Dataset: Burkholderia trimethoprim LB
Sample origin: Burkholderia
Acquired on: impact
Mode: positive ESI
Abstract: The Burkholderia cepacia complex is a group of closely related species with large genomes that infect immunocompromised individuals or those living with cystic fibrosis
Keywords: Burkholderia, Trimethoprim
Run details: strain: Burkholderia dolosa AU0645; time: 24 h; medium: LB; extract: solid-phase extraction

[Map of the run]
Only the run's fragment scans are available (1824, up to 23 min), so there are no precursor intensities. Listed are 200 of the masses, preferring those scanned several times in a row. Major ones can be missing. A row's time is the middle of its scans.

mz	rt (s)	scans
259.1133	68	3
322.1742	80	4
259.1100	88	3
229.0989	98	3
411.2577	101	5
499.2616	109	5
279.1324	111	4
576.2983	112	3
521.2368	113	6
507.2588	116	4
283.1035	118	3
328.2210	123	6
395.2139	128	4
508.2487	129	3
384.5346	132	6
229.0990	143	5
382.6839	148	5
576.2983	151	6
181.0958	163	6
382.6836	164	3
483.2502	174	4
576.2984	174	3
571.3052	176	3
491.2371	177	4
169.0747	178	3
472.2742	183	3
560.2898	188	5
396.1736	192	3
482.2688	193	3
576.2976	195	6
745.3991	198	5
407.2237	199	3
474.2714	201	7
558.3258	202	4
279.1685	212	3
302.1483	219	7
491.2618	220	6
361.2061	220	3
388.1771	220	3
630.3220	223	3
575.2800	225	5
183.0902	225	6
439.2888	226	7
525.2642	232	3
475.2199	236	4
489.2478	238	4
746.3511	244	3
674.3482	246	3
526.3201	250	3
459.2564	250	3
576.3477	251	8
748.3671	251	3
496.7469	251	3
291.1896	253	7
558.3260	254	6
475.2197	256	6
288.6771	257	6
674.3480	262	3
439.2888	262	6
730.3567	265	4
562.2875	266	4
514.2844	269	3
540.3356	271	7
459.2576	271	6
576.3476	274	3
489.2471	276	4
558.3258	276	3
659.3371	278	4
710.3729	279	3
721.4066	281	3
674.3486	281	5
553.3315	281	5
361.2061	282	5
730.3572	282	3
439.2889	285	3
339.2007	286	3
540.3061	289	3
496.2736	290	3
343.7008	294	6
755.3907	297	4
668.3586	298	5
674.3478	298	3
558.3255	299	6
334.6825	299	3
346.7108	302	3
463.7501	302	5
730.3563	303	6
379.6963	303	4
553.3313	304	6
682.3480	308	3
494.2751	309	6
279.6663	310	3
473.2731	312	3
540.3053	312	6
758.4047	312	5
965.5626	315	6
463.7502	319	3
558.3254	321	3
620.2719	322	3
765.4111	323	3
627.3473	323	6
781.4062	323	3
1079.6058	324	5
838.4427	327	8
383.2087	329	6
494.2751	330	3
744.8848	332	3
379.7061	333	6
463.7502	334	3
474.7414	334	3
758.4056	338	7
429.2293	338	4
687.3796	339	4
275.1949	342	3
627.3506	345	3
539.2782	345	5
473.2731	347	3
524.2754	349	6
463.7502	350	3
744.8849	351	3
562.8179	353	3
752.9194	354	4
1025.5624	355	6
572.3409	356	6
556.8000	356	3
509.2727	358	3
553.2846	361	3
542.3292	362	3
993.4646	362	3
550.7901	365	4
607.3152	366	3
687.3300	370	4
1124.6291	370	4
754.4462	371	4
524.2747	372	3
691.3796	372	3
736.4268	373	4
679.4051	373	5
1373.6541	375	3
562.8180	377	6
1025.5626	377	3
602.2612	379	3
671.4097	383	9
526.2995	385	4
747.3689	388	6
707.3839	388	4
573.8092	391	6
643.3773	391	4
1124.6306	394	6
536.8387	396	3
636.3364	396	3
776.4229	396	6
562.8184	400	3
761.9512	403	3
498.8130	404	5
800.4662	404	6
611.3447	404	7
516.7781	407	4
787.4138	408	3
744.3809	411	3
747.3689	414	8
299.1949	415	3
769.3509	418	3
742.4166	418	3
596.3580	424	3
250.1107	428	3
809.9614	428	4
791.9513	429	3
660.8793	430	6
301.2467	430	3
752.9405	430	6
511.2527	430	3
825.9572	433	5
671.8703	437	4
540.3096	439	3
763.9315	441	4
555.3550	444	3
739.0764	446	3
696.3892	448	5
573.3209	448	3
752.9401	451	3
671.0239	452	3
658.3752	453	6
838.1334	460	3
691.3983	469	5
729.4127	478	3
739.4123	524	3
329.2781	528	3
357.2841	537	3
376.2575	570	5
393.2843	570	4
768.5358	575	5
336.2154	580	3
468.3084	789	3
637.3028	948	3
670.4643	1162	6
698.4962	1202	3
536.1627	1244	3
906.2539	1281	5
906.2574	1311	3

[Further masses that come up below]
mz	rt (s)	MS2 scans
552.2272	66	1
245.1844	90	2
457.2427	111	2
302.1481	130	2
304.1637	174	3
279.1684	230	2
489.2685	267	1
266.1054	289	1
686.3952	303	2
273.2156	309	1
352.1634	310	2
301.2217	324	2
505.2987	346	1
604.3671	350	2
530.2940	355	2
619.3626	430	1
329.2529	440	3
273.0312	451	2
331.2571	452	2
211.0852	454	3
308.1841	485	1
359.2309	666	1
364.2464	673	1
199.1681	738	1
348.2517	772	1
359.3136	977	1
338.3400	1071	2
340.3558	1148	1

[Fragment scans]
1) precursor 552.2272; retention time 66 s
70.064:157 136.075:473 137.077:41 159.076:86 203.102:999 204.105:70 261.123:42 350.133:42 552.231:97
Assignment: Tentatively CC(NC(=O)C(N)CC(=O)O)C(=O)NC(Cc1ccc(O)cc1)C(=O)N1CCCC1C(=O)NC(CO)C(=O)O or a related isomer (C24H33N5O10, [M+H]+). (p = 0.52). Likely class: Polypeptides.
Possible structures for C24H33N5O10 [M+H]+ (probability):
- CC(NC(=O)C(N)CC(=O)O)C(=O)NC(Cc1ccc(O)cc1)C(=O)N1CCCC1C(=O)NC(CO)C(=O)O: 24%
- NCC(=O)NC(CCC(=O)O)C(=O)NC(Cc1ccc(O)cc1)C(=O)N1CCCC1C(=O)NC(CO)C(=O)O (in silico): 3%
- not listed: 73%
Peak formulas, by exact mass:
- m/z 552.231 C24H34N5O10+ (precursor)
- m/z 350.133 C16H20N3O6+
- m/z 261.123 C14H17N2O3+
- m/z 203.102 C8H15N2O4+
- m/z 159.076 C6H11N2O3+
- m/z 136.075 C8H10NO+
- m/z 70.064 C4H8N+

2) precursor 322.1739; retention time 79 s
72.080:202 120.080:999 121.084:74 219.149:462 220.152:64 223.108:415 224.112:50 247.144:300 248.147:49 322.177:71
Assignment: Likely Val-Phe-Gly, CC(C)C(N)C(=O)NC(Cc1ccccc1)C(=O)NCC(=O)O or a close isomer (C16H23N3O4, [M+H]+). (p = 0.79). Likely class: Polypeptides.
Peak formulas, by exact mass:
- m/z 322.177 C16H24N3O4+ (precursor)
- m/z 247.144 C14H19N2O2+ (loss of C2H5NO2)
- m/z 223.108 C11H15N2O3+ (loss of C5H9NO)
- m/z 219.149 C13H19N2O+
- m/z 72.080 C4H10N+

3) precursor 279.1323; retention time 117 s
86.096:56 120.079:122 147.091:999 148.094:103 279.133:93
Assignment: Likely alpha-ribazole, Cc1cc2ncn(C3OC(CO)C(O)C3O)c2cc1C (C14H18N2O4, [M+H]+). (p = 0.81). Likely class: Nucleoside and nucleotide analogues.
Possible structures for C14H18N2O4 [M+H]+ (probability):
- alpha-ribazole, Cc1cc2ncn(C3OC(CO)C(O)C3O)c2cc1C: 81%
- not listed: 19%
Peak formulas, by exact mass:
- m/z 279.133 C14H19N2O4+ (precursor)
- m/z 147.091 C9H11N2+
- m/z 86.096 C5H12N+

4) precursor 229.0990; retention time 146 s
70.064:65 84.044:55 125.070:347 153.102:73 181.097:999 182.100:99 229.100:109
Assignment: Tentatively cyclo(methionylpropyl), CSCCC1NC(=O)C2CCCN2C1=O or a related isomer (C10H16N2O2S, [M+H]+). (p = 0.60).
Peak formulas, by exact mass:
- m/z 229.100 C10H17N2O2S+ (precursor)
- m/z 181.097 C9H13N2O2+ (loss of CH4S)
- m/z 153.102 C8H13N2O+ (loss of C2H4OS)
- m/z 125.070 C6H9N2O+
- m/z 84.044 C4H6NO+
- m/z 70.064 C4H8N+

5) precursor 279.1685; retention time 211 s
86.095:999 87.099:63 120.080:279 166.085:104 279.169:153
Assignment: C15H22N2O3, seen as [M+H]+. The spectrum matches H-Leu-Phe-OH, CC(C)CC(N)C(=O)NC(Cc1ccccc1)C(=O)O (MSI level 2). Regioisomers cannot be ruled out by MS2. Class: Organic acids and derivatives > Carboxylic acids and derivatives.
Peak formulas, by exact mass:
- m/z 279.169 C15H23N2O3+ (precursor)
- m/z 166.085 C9H12NO2+
- m/z 86.095 C5H12N+

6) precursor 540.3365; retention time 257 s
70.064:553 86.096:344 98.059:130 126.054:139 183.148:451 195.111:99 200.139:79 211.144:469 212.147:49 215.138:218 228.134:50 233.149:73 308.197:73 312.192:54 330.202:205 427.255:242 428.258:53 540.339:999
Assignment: Tentatively CCC(C)C(N)C(=O)N1CCCC1C(=O)N1CCCC1C(=O)NC(CC(C)C)C(=O)NC(C(=O)O)C(C)O or a related isomer (C26H45N5O7, [M+H]+). (p = 0.52). Likely class: Polypeptides.
Possible structures for C26H45N5O7 [M+H]+ (probability):
- CCC(C)C(N)C(=O)N1CCCC1C(=O)N1CCCC1C(=O)NC(CC(C)C)C(=O)NC(C(=O)O)C(C)O: 28%
- CCC(C)C(N)C(=O)N1CCCC1C(=O)N1CCCC1C(=O)NC(C(=O)NC(C(=O)O)C(C)O)C(C)CC (in silico): 3%
- CC(C)CC(N)C(=O)N1CCCC1C(=O)N1CCCC1C(=O)NC(CC(C)C)C(=O)NC(C(=O)O)C(C)O (in silico): 3%
- not listed: 66%
Peak formulas, by exact mass:
- m/z 540.339 C26H46N5O7+ (precursor)
- m/z 233.149 C10H21N2O4+
- m/z 215.138 C10H19N2O3+
- m/z 211.144 C11H19N2O2+
- m/z 200.139 C9H18N3O2+
- m/z 195.111 C10H15N2O2+
- m/z 183.148 C10H19N2O+
- m/z 126.054 C6H8NO2+
- m/z 98.059 C5H8NO+
- m/z 86.096 C5H12N+
- m/z 70.064 C4H8N+

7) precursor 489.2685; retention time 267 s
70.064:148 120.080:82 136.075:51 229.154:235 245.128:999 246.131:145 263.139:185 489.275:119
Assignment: Tentatively CC(C)CC(N)C(=O)N1CCCC1C(=O)NC(Cc1ccc(O)cc1)C(=O)N1CCCC1C(=O)O or a related isomer (C25H36N4O6, [M+H]+). (p = 0.51).
Possible structures for C25H36N4O6 [M+H]+ (probability):
- CC(C)CC(N)C(=O)N1CCCC1C(=O)NC(Cc1ccc(O)cc1)C(=O)N1CCCC1C(=O)O: 20%
- CCC(C)C(N)C(=O)N1CCCC1C(=O)NC(Cc1ccc(O)cc1)C(=O)N1CCCC1C(=O)O (in silico): 3%
- not listed: 77%
Peak formulas, by exact mass:
- m/z 263.139 C14H19N2O3+
- m/z 245.128 C14H17N2O2+
- m/z 229.154 C11H21N2O3+
- m/z 136.075 C8H10NO+
- m/z 70.064 C4H8N+

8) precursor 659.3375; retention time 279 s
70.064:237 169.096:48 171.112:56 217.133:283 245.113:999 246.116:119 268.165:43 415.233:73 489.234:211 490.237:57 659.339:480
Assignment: Likely CC(NC(=O)C(N)C(C)C)C(=O)N1CCCC1C(=O)NC(Cc1ccccc1)C(=O)N1CCCC1C(=O)NC(CCC(=O)O)C(=O)O or a close isomer (C32H46N6O9, [M+H]+). (p = 0.79). Likely class: Carboxylic acids and derivatives.
Peak formulas, by exact mass:
- m/z 659.339 C32H47N6O9+ (precursor)
- m/z 415.233 C22H31N4O4+
- m/z 268.165 C13H22N3O3+
- m/z 217.133 C13H17N2O+
- m/z 171.112 C8H15N2O2+
- m/z 169.096 C8H13N2O2+
- m/z 70.064 C4H8N+

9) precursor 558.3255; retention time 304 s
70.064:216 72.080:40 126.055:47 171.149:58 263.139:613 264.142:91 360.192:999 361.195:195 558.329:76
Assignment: Likely CC(C)C(N)C(=O)NC(C(=O)N1CCCC1C(=O)N1CCCC1C(=O)NC(Cc1ccccc1)C(=O)O)C(C)C or a close isomer (C29H43N5O6, [M+H]+). (p = 0.79). Likely class: Polypeptides.
Peak formulas, by exact mass:
- m/z 558.329 C29H44N5O6+ (precursor)
- m/z 263.139 C14H19N2O3+
- m/z 171.149 C9H19N2O+
- m/z 126.055 C6H8NO2+
- m/z 72.080 C4H10N+
- m/z 70.064 C4H8N+

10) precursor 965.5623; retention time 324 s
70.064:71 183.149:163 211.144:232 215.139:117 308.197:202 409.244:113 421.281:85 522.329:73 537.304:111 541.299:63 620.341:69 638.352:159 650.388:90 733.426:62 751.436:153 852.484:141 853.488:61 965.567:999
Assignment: Tentatively CCC(C)C(N)C(=O)N1CCCC1C(=O)N1CCCC1C(=O)NC(CC(C)C)C(=O)NC(C(=O)NC(CCC(N)=O)C(=O)NC(C(=O)N1CCCC1C(=O)NC(C(=O)O)C(C)C)C(C)O)C(C)O or a related isomer (C45H76N10O13, [M+H]+). (p = 0.52). Likely class: Polypeptides.
Peak formulas, by exact mass:
- m/z 965.567 C45H77N10O13+ (precursor)
- m/z 852.484 C44H66N7O10+
- m/z 215.139 C10H19N2O3+
- m/z 211.144 C11H19N2O2+
- m/z 183.149 C10H19N2O+
- m/z 70.064 C4H8N+

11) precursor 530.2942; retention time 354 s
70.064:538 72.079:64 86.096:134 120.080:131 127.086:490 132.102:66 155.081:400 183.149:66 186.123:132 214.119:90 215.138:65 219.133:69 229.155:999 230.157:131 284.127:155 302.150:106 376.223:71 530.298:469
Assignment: Tentatively CCC(C)C(NC(=O)C1CCCN1C(=O)C(Cc1ccccc1)NC(=O)C1CCCN1C(=O)CN)C(=O)O or a related isomer (C27H39N5O6, [M+H]+). (p = 0.52). Likely class: Polypeptides.
Possible structures for C27H39N5O6 [M+H]+ (probability):
- CCC(C)C(NC(=O)C1CCCN1C(=O)C(Cc1ccccc1)NC(=O)C1CCCN1C(=O)CN)C(=O)O: 41%
- CC(C)CC(NC(=O)C1CCCN1C(=O)C(Cc1ccccc1)NC(=O)C1CCCN1C(=O)CN)C(=O)O: 18%
- not listed: 41%
Peak formulas, by exact mass:
- m/z 530.298 C27H40N5O6+ (precursor)
- m/z 284.127 C17H18NO3+
- m/z 229.155 C11H21N2O3+
- m/z 219.133 C9H19N2O4+
- m/z 215.138 C10H19N2O3+
- m/z 186.123 C8H16N3O2+
- m/z 183.149 C10H19N2O+
- m/z 155.081 C7H11N2O2+
- m/z 132.102 C6H14NO2+
- m/z 127.086 C6H11N2O+
- m/z 86.096 C5H12N+
- m/z 72.079 C4H10N+
- m/z 70.064 C4H8N+

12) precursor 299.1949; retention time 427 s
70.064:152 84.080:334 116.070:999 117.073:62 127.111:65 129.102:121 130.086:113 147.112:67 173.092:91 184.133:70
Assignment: Likely 1-[2-(octanoylamino)acetyl]pyrrolidine-2-carboxylic acid, CCCCCCCC(=O)NCC(=O)N1CCCC1C(=O)O or a close isomer (C15H26N2O4, [M+H]+). (p = 0.76). Likely class: Carboxylic acids and derivatives.
Peak formulas, by exact mass:
- m/z 184.133 C10H18NO2+
- m/z 173.092 C7H13N2O3+
- m/z 147.112 C6H15N2O2+
- m/z 130.086 C6H12NO2+
- m/z 129.102 C6H13N2O+
- m/z 127.111 C8H15O+
- m/z 116.070 C5H10NO2+
- m/z 84.080 C5H10N+
- m/z 70.064 C4H8N+

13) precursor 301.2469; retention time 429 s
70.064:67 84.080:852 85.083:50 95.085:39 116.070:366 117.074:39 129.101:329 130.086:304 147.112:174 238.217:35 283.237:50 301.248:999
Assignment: Likely Lys-C10:0, CCCCCCCCCC(=O)NC(CCCCN)C(=O)O or a close isomer (C16H32N2O3, [M+H]+). (p = 0.72). Likely class: Carboxylic acids and derivatives.
Possible structures for C16H32N2O3 [M+H]+ (probability):
- Lys-C10:0, CCCCCCCCCC(=O)NC(CCCCN)C(=O)O: 49%
- not listed: 51%
Peak formulas, by exact mass:
- m/z 301.248 C16H33N2O3+ (precursor)
- m/z 283.237 C16H31N2O2+ (loss of H2O)
- m/z 238.217 C15H28NO+ (loss of CH5NO2)
- m/z 147.112 C6H15N2O2+
- m/z 130.086 C6H12NO2+
- m/z 129.101 C6H13N2O+
- m/z 116.070 C5H10NO2+
- m/z 95.085 C7H11+
- m/z 84.080 C5H10N+
- m/z 70.064 C4H8N+

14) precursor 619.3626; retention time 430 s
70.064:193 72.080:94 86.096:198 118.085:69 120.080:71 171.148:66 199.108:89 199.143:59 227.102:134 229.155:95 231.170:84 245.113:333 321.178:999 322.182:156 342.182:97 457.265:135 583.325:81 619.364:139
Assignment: Likely 1-[2-(octanoylamino)acetyl]pyrrolidine-2-carboxylic acid, CCCCCCCC(=O)NCC(=O)N1CCCC1C(=O)O or a close isomer (C15H26N2O4, [2M+Na]+). (p = 0.70). Likely class: Carboxylic acids and derivatives. Another ion of the same compound would help confirm this.
Peak formulas, by exact mass:
- m/z 619.364 C30H52N4NaO8+ (precursor)
- m/z 227.102 C10H15N2O4+
- m/z 199.143 C10H19N2O2+
- m/z 171.148 C9H19N2O+
- m/z 118.085 C5H12NO2+
- m/z 86.096 C5H12N+
- m/z 72.080 C4H10N+

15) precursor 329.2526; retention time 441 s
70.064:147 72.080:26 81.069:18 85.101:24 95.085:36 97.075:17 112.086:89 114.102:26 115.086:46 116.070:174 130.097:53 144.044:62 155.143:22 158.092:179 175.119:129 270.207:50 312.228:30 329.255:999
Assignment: C10:0 N-Acyl Arginine, C16H32N4O3, [M+H]+, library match (level 2). SMILES N(CCCC(NC(=O)CCCCCCCCC)C(=O)O)=C(N)N.
Peak formulas, by exact mass:
- m/z 329.255 C16H33N4O3+ (precursor)
- m/z 312.228 C16H30N3O3+ (loss of NH3)
- m/z 175.119 C6H15N4O2+
- m/z 158.092 C6H12N3O2+
- m/z 155.143 C10H19O+
- m/z 130.097 C5H12N3O+
- m/z 116.070 C5H10NO2+
- m/z 115.086 C5H11N2O+
- m/z 114.102 C5H12N3+
- m/z 112.086 C5H10N3+
- m/z 97.075 C5H9N2+
- m/z 95.085 C7H11+
- m/z 85.101 C6H13+
- m/z 81.069 C6H9+
- m/z 72.080 C4H10N+
- m/z 70.064 C4H8N+

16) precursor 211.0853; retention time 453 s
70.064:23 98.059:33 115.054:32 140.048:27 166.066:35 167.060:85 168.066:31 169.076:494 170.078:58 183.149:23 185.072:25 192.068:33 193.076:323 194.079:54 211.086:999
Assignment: Neutral formula C13H10N2O ([M+H]+); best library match 1-acetyl beta carboline, SMILES CC(=O)c1nccc2c1[nH]c1ccccc12. Compound class: Harmala alkaloids.
Peak formulas, by exact mass:
- m/z 211.086 C13H11N2O+ (precursor)
- m/z 193.076 C13H9N2+ (loss of H2O)
- m/z 169.076 C11H9N2+ (loss of C2H2O)
- m/z 167.060 C11H7N2+ (loss of C2H4O)

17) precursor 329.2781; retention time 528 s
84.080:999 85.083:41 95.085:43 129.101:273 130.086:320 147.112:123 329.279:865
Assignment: Tentatively Lauroyl Lysine, CCCCCCCCCCCC(=O)NCCCCC(N)C(=O)O or a related isomer (C18H36N2O3, [M+H]+). (p = 0.63). Likely class: Carboxylic acids and derivatives.
Peak formulas, by exact mass:
- m/z 329.279 C18H37N2O3+ (precursor)
- m/z 147.112 C6H15N2O2+
- m/z 130.086 C6H12NO2+
- m/z 129.101 C6H13N2O+
- m/z 95.085 C7H11+
- m/z 84.080 C5H10N+

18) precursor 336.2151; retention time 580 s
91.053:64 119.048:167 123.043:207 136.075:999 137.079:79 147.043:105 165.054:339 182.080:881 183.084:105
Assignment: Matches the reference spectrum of C10:0 N-Acyl Tyrosine. Formula C19H29NO4, ion [M+H]+, structure CCCCCCCCCC(=O)NC(Cc1ccc(O)cc1)C(=O)O. A positional isomer or stereoisomer could give the same spectrum. Class: Organic acids and derivatives / Carboxylic acids and derivatives.
Peak formulas, by exact mass:
- m/z 182.080 C9H12NO3+
- m/z 165.054 C9H9O3+
- m/z 147.043 C9H7O2+
- m/z 136.075 C8H10NO+ tyrosine immonium
- m/z 123.043 C7H7O2+
- m/z 119.048 C8H7O+
- m/z 91.053 C7H7+ benzyl/tropylium

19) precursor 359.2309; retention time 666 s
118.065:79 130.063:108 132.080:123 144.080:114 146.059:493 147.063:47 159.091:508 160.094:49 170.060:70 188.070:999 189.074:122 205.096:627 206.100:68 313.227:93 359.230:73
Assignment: Neutral formula C21H30N2O3 ([M+H]+); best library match C10:0 N-Acyl Tryptophan, SMILES CCCCCCCCCC(=O)NC(Cc1c[nH]c2ccccc12)C(=O)O. Stereochemistry is not determined.
Peak formulas, by exact mass:
- m/z 359.230 C21H31N2O3+ (precursor)
- m/z 313.227 C20H29N2O+ (loss of CH2O2)
- m/z 205.096 C11H13N2O2+
- m/z 188.070 C11H10NO2+
- m/z 170.060 C11H8NO+
- m/z 159.091 C10H11N2+ tryptophan immonium
- m/z 146.059 C9H8NO+
- m/z 144.080 C10H10N+
- m/z 132.080 C9H10N+
- m/z 118.065 C8H8N+

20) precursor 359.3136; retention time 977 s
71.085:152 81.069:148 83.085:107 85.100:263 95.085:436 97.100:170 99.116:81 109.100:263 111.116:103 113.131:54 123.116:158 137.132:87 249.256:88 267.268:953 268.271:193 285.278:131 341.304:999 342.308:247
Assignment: [M+H]+ of C21H42O4. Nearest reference: MG 18:0; the fit is partial. (monoacylglycerol).
Peak formulas, by exact mass:
- m/z 341.304 C21H41O3+ (loss of H2O)
- m/z 285.278 C18H37O2+ (loss of C3H6O2)
- m/z 267.268 C18H35O+ (loss of C3H8O3)
- m/z 249.256 C18H33+
- m/z 137.132 C10H17+
- m/z 123.116 C9H15+
- m/z 111.116 C8H15+
- m/z 109.100 C8H13+
- m/z 99.116 C7H15+
- m/z 97.100 C7H13+
- m/z 95.085 C7H11+
- m/z 85.100 C6H13+
- m/z 83.085 C6H11+
- m/z 81.069 C6H9+
- m/z 71.085 C5H11+

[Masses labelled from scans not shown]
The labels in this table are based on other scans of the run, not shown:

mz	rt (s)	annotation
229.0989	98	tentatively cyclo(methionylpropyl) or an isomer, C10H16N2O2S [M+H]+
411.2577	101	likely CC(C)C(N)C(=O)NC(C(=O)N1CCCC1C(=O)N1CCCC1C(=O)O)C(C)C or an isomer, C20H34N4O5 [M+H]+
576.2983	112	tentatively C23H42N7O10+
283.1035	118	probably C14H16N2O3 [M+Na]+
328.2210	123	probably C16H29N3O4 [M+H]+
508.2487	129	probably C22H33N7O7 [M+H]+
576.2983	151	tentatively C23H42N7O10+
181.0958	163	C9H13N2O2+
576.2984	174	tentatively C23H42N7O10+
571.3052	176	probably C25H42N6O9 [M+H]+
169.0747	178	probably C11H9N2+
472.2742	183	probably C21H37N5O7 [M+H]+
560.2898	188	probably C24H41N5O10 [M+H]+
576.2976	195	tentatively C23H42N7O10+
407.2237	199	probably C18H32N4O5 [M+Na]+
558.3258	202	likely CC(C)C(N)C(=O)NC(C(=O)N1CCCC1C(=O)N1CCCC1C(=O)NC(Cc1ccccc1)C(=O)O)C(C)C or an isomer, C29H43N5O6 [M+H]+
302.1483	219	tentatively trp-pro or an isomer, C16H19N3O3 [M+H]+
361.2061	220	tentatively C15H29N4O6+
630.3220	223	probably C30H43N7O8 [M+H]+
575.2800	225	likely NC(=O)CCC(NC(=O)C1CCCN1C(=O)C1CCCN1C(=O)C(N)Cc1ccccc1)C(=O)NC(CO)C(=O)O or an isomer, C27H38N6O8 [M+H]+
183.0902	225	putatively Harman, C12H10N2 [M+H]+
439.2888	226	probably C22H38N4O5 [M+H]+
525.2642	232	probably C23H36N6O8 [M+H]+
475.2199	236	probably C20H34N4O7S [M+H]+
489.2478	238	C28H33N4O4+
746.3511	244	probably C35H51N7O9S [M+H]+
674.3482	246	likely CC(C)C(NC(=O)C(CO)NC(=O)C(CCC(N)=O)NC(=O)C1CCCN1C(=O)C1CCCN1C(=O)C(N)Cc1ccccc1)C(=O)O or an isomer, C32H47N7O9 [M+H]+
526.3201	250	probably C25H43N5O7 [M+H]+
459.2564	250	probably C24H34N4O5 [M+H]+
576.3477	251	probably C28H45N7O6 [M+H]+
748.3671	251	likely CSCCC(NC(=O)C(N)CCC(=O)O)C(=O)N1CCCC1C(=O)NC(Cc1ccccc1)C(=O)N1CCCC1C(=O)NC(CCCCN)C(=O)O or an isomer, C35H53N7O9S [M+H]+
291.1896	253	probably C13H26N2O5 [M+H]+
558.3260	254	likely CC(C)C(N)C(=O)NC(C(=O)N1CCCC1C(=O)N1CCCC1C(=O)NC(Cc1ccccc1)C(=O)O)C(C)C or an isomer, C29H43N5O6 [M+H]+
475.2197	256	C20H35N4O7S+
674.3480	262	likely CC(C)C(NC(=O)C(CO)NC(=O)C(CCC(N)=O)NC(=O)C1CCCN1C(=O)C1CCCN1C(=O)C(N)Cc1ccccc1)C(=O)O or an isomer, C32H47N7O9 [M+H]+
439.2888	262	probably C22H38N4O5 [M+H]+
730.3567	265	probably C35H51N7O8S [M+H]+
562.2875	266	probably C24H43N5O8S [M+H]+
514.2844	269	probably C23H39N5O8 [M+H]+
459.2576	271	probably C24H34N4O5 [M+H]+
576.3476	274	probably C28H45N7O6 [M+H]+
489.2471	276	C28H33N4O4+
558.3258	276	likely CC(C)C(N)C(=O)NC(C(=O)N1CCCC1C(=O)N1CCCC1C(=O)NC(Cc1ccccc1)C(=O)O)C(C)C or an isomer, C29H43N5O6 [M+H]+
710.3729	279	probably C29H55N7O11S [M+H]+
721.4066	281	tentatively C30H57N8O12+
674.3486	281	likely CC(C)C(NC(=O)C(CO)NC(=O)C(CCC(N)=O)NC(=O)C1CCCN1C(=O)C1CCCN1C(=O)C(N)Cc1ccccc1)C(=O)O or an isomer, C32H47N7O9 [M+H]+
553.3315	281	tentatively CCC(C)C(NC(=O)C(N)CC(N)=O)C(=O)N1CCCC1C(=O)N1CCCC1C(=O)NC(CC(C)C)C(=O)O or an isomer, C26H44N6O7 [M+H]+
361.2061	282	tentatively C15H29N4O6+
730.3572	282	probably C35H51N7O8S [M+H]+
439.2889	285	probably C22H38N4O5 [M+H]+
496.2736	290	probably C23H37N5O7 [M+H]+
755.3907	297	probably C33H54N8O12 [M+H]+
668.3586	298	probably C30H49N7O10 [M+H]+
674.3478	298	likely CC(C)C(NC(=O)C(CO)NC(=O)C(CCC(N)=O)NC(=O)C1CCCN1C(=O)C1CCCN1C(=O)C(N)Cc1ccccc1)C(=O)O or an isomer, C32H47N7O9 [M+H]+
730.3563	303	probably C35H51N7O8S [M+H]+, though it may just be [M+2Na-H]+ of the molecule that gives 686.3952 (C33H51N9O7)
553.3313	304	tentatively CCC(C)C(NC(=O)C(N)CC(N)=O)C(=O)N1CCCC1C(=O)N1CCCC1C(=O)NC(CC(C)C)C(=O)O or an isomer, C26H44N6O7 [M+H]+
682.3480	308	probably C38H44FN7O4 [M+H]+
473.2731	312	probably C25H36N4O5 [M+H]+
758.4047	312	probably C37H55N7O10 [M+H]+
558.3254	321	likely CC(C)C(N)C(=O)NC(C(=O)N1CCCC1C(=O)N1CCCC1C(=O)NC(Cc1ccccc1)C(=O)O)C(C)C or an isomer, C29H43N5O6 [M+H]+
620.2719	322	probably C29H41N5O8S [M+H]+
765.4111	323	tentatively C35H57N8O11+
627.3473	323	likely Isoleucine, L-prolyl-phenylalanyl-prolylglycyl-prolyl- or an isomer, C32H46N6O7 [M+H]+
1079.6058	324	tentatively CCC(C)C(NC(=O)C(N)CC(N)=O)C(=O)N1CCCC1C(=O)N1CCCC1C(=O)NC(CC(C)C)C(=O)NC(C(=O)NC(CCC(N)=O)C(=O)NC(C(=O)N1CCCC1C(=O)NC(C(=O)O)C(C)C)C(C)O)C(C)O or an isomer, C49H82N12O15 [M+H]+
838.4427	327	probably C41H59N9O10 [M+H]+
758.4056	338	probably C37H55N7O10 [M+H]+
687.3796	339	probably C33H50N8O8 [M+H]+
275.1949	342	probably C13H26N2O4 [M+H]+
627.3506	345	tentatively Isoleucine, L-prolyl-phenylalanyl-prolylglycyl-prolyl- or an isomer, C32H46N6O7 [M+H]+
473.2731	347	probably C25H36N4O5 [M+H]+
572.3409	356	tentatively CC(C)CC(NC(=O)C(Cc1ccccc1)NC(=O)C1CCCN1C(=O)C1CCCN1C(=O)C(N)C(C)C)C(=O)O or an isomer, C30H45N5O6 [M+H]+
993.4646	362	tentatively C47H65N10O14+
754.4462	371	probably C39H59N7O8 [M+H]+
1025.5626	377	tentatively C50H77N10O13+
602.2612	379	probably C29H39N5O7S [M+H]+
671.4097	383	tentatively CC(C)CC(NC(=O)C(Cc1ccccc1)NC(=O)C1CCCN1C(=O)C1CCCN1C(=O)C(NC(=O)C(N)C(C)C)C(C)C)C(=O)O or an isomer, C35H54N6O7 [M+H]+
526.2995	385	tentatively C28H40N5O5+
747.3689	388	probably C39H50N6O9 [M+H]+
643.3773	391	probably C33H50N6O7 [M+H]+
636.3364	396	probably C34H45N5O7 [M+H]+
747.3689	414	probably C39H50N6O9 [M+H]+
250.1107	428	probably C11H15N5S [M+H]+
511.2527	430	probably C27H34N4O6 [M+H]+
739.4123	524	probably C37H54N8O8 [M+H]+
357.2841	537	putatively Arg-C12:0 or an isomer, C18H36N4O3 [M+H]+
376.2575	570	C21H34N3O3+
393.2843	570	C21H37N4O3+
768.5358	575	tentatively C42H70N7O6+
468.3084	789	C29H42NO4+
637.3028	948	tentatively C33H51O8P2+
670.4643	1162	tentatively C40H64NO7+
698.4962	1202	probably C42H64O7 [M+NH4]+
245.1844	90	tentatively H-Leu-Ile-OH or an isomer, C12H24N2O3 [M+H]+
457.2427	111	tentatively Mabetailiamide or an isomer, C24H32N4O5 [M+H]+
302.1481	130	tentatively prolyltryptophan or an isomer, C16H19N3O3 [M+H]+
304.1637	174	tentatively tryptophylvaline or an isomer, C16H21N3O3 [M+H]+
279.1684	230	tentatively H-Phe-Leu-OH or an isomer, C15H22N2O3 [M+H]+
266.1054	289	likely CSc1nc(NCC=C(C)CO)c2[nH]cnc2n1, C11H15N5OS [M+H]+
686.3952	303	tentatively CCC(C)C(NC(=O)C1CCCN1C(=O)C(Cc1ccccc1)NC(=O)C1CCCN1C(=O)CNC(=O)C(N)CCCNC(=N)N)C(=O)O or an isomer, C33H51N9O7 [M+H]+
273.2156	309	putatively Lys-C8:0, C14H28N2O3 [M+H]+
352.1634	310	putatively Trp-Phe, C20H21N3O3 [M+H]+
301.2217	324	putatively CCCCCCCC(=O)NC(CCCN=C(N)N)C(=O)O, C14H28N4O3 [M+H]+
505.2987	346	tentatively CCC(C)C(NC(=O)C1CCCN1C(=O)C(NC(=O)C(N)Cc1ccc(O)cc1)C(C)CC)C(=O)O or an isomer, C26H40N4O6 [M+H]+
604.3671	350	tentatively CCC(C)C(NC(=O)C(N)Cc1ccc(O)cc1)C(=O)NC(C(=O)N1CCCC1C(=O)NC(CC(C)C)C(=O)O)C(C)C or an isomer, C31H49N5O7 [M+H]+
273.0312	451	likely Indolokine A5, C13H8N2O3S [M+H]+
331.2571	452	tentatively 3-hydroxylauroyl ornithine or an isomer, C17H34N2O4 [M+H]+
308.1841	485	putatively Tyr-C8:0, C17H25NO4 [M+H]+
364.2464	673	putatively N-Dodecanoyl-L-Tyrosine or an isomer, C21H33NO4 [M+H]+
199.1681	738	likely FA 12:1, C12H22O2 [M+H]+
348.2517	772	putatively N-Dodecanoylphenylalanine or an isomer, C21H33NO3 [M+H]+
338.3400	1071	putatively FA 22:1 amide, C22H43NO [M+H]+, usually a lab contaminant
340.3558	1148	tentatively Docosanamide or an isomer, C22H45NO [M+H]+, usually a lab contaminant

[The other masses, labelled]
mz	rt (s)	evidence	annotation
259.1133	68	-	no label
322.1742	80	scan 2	likely Val-Phe-Gly or an isomer, C16H23N3O4 [M+H]+
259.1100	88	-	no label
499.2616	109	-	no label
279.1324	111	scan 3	likely alpha-ribazole, C14H18N2O4 [M+H]+
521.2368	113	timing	probably [2M+H]+ of the molecule that gives 283.1035 (C14H16N2O3)
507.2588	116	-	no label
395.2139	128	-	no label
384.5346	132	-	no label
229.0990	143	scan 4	tentatively cyclo(methionylpropyl) or an isomer, C10H16N2O2S [M+H]+
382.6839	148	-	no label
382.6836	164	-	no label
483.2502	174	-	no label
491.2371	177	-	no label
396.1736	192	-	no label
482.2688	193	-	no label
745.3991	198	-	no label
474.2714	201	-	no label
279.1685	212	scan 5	putatively H-Leu-Phe-OH or an isomer, C15H22N2O3 [M+H]+
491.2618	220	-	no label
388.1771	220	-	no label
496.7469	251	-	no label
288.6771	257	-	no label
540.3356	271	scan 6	tentatively CCC(C)C(N)C(=O)N1CCCC1C(=O)N1CCCC1C(=O)NC(CC(C)C)C(=O)NC(C(=O)O)C(C)O or an isomer, C26H45N5O7 [M+H]+
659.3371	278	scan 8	likely CC(NC(=O)C(N)C(C)C)C(=O)N1CCCC1C(=O)NC(Cc1ccccc1)C(=O)N1CCCC1C(=O)NC(CCC(=O)O)C(=O)O or an isomer, C32H46N6O9 [M+H]+
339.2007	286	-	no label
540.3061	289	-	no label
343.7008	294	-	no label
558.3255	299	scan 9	likely CC(C)C(N)C(=O)NC(C(=O)N1CCCC1C(=O)N1CCCC1C(=O)NC(Cc1ccccc1)C(=O)O)C(C)C or an isomer, C29H43N5O6 [M+H]+
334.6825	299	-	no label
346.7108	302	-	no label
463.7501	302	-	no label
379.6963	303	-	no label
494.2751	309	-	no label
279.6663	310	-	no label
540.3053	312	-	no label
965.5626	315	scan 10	tentatively CCC(C)C(N)C(=O)N1CCCC1C(=O)N1CCCC1C(=O)NC(CC(C)C)C(=O)NC(C(=O)NC(CCC(N)=O)C(=O)NC(C(=O)N1CCCC1C(=O)NC(C(=O)O)C(C)C)C(C)O)C(C)O or an isomer, C45H76N10O13 [M+H]+
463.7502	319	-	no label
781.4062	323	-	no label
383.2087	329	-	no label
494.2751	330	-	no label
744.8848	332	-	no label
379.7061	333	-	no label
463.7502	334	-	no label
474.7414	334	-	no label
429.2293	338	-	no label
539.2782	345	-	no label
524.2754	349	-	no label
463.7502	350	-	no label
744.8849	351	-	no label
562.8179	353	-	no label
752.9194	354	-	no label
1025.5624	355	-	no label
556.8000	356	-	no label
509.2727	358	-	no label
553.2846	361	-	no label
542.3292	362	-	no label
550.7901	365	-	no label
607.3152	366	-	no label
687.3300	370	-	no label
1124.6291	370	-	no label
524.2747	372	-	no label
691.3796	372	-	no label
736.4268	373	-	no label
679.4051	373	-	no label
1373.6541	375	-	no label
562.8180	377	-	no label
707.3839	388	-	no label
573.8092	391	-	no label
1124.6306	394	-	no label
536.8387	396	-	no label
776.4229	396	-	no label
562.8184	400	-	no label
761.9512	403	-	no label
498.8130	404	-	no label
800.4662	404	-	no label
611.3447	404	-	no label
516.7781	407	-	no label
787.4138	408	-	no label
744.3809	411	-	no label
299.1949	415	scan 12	likely 1-[2-(octanoylamino)acetyl]pyrrolidine-2-carboxylic acid or an isomer, C15H26N2O4 [M+H]+
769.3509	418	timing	probably [M+Na]+ of the molecule that gives 747.3689 (C39H50N6O9)
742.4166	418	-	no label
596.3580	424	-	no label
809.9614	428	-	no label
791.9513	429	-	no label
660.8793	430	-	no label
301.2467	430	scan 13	likely Lys-C10:0 or an isomer, C16H32N2O3 [M+H]+
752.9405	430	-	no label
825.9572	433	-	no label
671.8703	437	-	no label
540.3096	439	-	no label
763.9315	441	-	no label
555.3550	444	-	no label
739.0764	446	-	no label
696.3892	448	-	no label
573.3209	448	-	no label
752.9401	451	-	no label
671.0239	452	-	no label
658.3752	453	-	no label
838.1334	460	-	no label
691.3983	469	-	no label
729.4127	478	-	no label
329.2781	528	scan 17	tentatively Lauroyl Lysine or an isomer, C18H36N2O3 [M+H]+
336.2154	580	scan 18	putatively C10:0 N-Acyl Tyrosine, C19H29NO4 [M+H]+
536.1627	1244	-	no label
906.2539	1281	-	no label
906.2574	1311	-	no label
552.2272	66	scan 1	tentatively CC(NC(=O)C(N)CC(=O)O)C(=O)NC(Cc1ccc(O)cc1)C(=O)N1CCCC1C(=O)NC(CO)C(=O)O or an isomer, C24H33N5O10 [M+H]+
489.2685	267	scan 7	tentatively CC(C)CC(N)C(=O)N1CCCC1C(=O)NC(Cc1ccc(O)cc1)C(=O)N1CCCC1C(=O)O or an isomer, C25H36N4O6 [M+H]+
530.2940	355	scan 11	tentatively CCC(C)C(NC(=O)C1CCCN1C(=O)C(Cc1ccccc1)NC(=O)C1CCCN1C(=O)CN)C(=O)O or an isomer, C27H39N5O6 [M+H]+
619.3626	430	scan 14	likely 1-[2-(octanoylamino)acetyl]pyrrolidine-2-carboxylic acid or an isomer, C15H26N2O4 [2M+Na]+
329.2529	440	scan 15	putatively C10:0 N-Acyl Arginine, C16H32N4O3 [M+H]+
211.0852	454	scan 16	putatively 1-acetyl beta carboline, C13H10N2O [M+H]+
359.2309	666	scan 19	putatively C10:0 N-Acyl Tryptophan, C21H30N2O3 [M+H]+
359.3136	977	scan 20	tentatively MG 18:0 or an isomer, C21H42O4 [M+H]+

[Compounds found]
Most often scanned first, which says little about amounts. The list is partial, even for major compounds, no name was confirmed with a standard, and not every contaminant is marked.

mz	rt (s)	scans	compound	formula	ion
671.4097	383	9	tentatively CC(C)CC(NC(=O)C(Cc1ccccc1)NC(=O)C1CCCN1C(=O)C1CCCN1C(=O)C(NC(=O)C(N)C(C)C)C(C)C)C(=O)O or an isomer	C35H54N6O7	[M+H]+
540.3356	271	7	tentatively CCC(C)C(N)C(=O)N1CCCC1C(=O)N1CCCC1C(=O)NC(CC(C)C)C(=O)NC(C(=O)O)C(C)O or an isomer	C26H45N5O7	[M+H]+
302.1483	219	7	tentatively trp-pro or an isomer	C16H19N3O3	[M+H]+
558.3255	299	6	likely CC(C)C(N)C(=O)NC(C(=O)N1CCCC1C(=O)N1CCCC1C(=O)NC(Cc1ccccc1)C(=O)O)C(C)C or an isomer	C29H43N5O6	[M+H]+
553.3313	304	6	tentatively CCC(C)C(NC(=O)C(N)CC(N)=O)C(=O)N1CCCC1C(=O)N1CCCC1C(=O)NC(CC(C)C)C(=O)O or an isomer	C26H44N6O7	[M+H]+
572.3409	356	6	tentatively CC(C)CC(NC(=O)C(Cc1ccccc1)NC(=O)C1CCCN1C(=O)C1CCCN1C(=O)C(N)C(C)C)C(=O)O or an isomer	C30H45N5O6	[M+H]+
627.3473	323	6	likely Isoleucine, L-prolyl-phenylalanyl-prolylglycyl-prolyl- or an isomer	C32H46N6O7	[M+H]+
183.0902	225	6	putatively Harman	C12H10N2	[M+H]+
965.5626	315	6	tentatively CCC(C)C(N)C(=O)N1CCCC1C(=O)N1CCCC1C(=O)NC(CC(C)C)C(=O)NC(C(=O)NC(CCC(N)=O)C(=O)NC(C(=O)N1CCCC1C(=O)NC(C(=O)O)C(C)C)C(C)O)C(C)O or an isomer	C45H76N10O13	[M+H]+
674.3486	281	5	likely CC(C)C(NC(=O)C(CO)NC(=O)C(CCC(N)=O)NC(=O)C1CCCN1C(=O)C1CCCN1C(=O)C(N)Cc1ccccc1)C(=O)O or an isomer	C32H47N7O9	[M+H]+
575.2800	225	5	likely NC(=O)CCC(NC(=O)C1CCCN1C(=O)C1CCCN1C(=O)C(N)Cc1ccccc1)C(=O)NC(CO)C(=O)O or an isomer	C27H38N6O8	[M+H]+
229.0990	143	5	tentatively cyclo(methionylpropyl) or an isomer	C10H16N2O2S	[M+H]+
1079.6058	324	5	tentatively CCC(C)C(NC(=O)C(N)CC(N)=O)C(=O)N1CCCC1C(=O)N1CCCC1C(=O)NC(CC(C)C)C(=O)NC(C(=O)NC(CCC(N)=O)C(=O)NC(C(=O)N1CCCC1C(=O)NC(C(=O)O)C(C)C)C(C)O)C(C)O or an isomer	C49H82N12O15	[M+H]+
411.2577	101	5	likely CC(C)C(N)C(=O)NC(C(=O)N1CCCC1C(=O)N1CCCC1C(=O)O)C(C)C or an isomer	C20H34N4O5	[M+H]+
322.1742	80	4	likely Val-Phe-Gly or an isomer	C16H23N3O4	[M+H]+
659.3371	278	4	likely CC(NC(=O)C(N)C(C)C)C(=O)N1CCCC1C(=O)NC(Cc1ccccc1)C(=O)N1CCCC1C(=O)NC(CCC(=O)O)C(=O)O or an isomer	C32H46N6O9	[M+H]+
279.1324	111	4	likely alpha-ribazole	C14H18N2O4	[M+H]+
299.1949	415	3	likely 1-[2-(octanoylamino)acetyl]pyrrolidine-2-carboxylic acid or an isomer	C15H26N2O4	[M+H]+
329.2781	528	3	tentatively Lauroyl Lysine or an isomer	C18H36N2O3	[M+H]+
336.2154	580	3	putatively C10:0 N-Acyl Tyrosine	C19H29NO4	[M+H]+
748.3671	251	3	likely CSCCC(NC(=O)C(N)CCC(=O)O)C(=O)N1CCCC1C(=O)NC(Cc1ccccc1)C(=O)N1CCCC1C(=O)NC(CCCCN)C(=O)O or an isomer	C35H53N7O9S	[M+H]+
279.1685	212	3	putatively H-Leu-Phe-OH or an isomer	C15H22N2O3	[M+H]+
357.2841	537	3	putatively Arg-C12:0 or an isomer	C18H36N4O3	[M+H]+
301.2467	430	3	likely Lys-C10:0 or an isomer	C16H32N2O3	[M+H]+
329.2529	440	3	putatively C10:0 N-Acyl Arginine	C16H32N4O3	[M+H]+
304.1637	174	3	tentatively tryptophylvaline or an isomer	C16H21N3O3	[M+H]+
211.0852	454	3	putatively 1-acetyl beta carboline	C13H10N2O	[M+H]+
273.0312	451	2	likely Indolokine A5	C13H8N2O3S	[M+H]+
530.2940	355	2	tentatively CCC(C)C(NC(=O)C1CCCN1C(=O)C(Cc1ccccc1)NC(=O)C1CCCN1C(=O)CN)C(=O)O or an isomer	C27H39N5O6	[M+H]+
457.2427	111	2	tentatively Mabetailiamide or an isomer	C24H32N4O5	[M+H]+
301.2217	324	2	putatively CCCCCCCC(=O)NC(CCCN=C(N)N)C(=O)O	C14H28N4O3	[M+H]+
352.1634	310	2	putatively Trp-Phe	C20H21N3O3	[M+H]+
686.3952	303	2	tentatively CCC(C)C(NC(=O)C1CCCN1C(=O)C(Cc1ccccc1)NC(=O)C1CCCN1C(=O)CNC(=O)C(N)CCCNC(=N)N)C(=O)O or an isomer	C33H51N9O7	[M+H]+
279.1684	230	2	tentatively H-Phe-Leu-OH or an isomer	C15H22N2O3	[M+H]+
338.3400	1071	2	putatively FA 22:1 amide, usually a lab contaminant	C22H43NO	[M+H]+
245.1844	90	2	tentatively H-Leu-Ile-OH or an isomer	C12H24N2O3	[M+H]+
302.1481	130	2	tentatively prolyltryptophan or an isomer	C16H19N3O3	[M+H]+
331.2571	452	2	tentatively 3-hydroxylauroyl ornithine or an isomer	C17H34N2O4	[M+H]+
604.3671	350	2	tentatively CCC(C)C(NC(=O)C(N)Cc1ccc(O)cc1)C(=O)NC(C(=O)N1CCCC1C(=O)NC(CC(C)C)C(=O)O)C(C)C or an isomer	C31H49N5O7	[M+H]+
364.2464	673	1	putatively N-Dodecanoyl-L-Tyrosine or an isomer	C21H33NO4	[M+H]+
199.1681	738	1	likely FA 12:1	C12H22O2	[M+H]+
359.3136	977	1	tentatively MG 18:0 or an isomer	C21H42O4	[M+H]+
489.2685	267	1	tentatively CC(C)CC(N)C(=O)N1CCCC1C(=O)NC(Cc1ccc(O)cc1)C(=O)N1CCCC1C(=O)O or an isomer	C25H36N4O6	[M+H]+
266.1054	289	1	likely CSc1nc(NCC=C(C)CO)c2[nH]cnc2n1	C11H15N5OS	[M+H]+
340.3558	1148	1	tentatively Docosanamide or an isomer, usually a lab contaminant	C22H45NO	[M+H]+
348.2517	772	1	putatively N-Dodecanoylphenylalanine or an isomer	C21H33NO3	[M+H]+
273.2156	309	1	putatively Lys-C8:0	C14H28N2O3	[M+H]+
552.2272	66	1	tentatively CC(NC(=O)C(N)CC(=O)O)C(=O)NC(Cc1ccc(O)cc1)C(=O)N1CCCC1C(=O)NC(CO)C(=O)O or an isomer	C24H33N5O10	[M+H]+
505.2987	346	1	tentatively CCC(C)C(NC(=O)C1CCCN1C(=O)C(NC(=O)C(N)Cc1ccc(O)cc1)C(C)CC)C(=O)O or an isomer	C26H40N4O6	[M+H]+
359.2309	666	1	putatively C10:0 N-Acyl Tryptophan	C21H30N2O3	[M+H]+
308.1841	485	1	putatively Tyr-C8:0	C17H25NO4	[M+H]+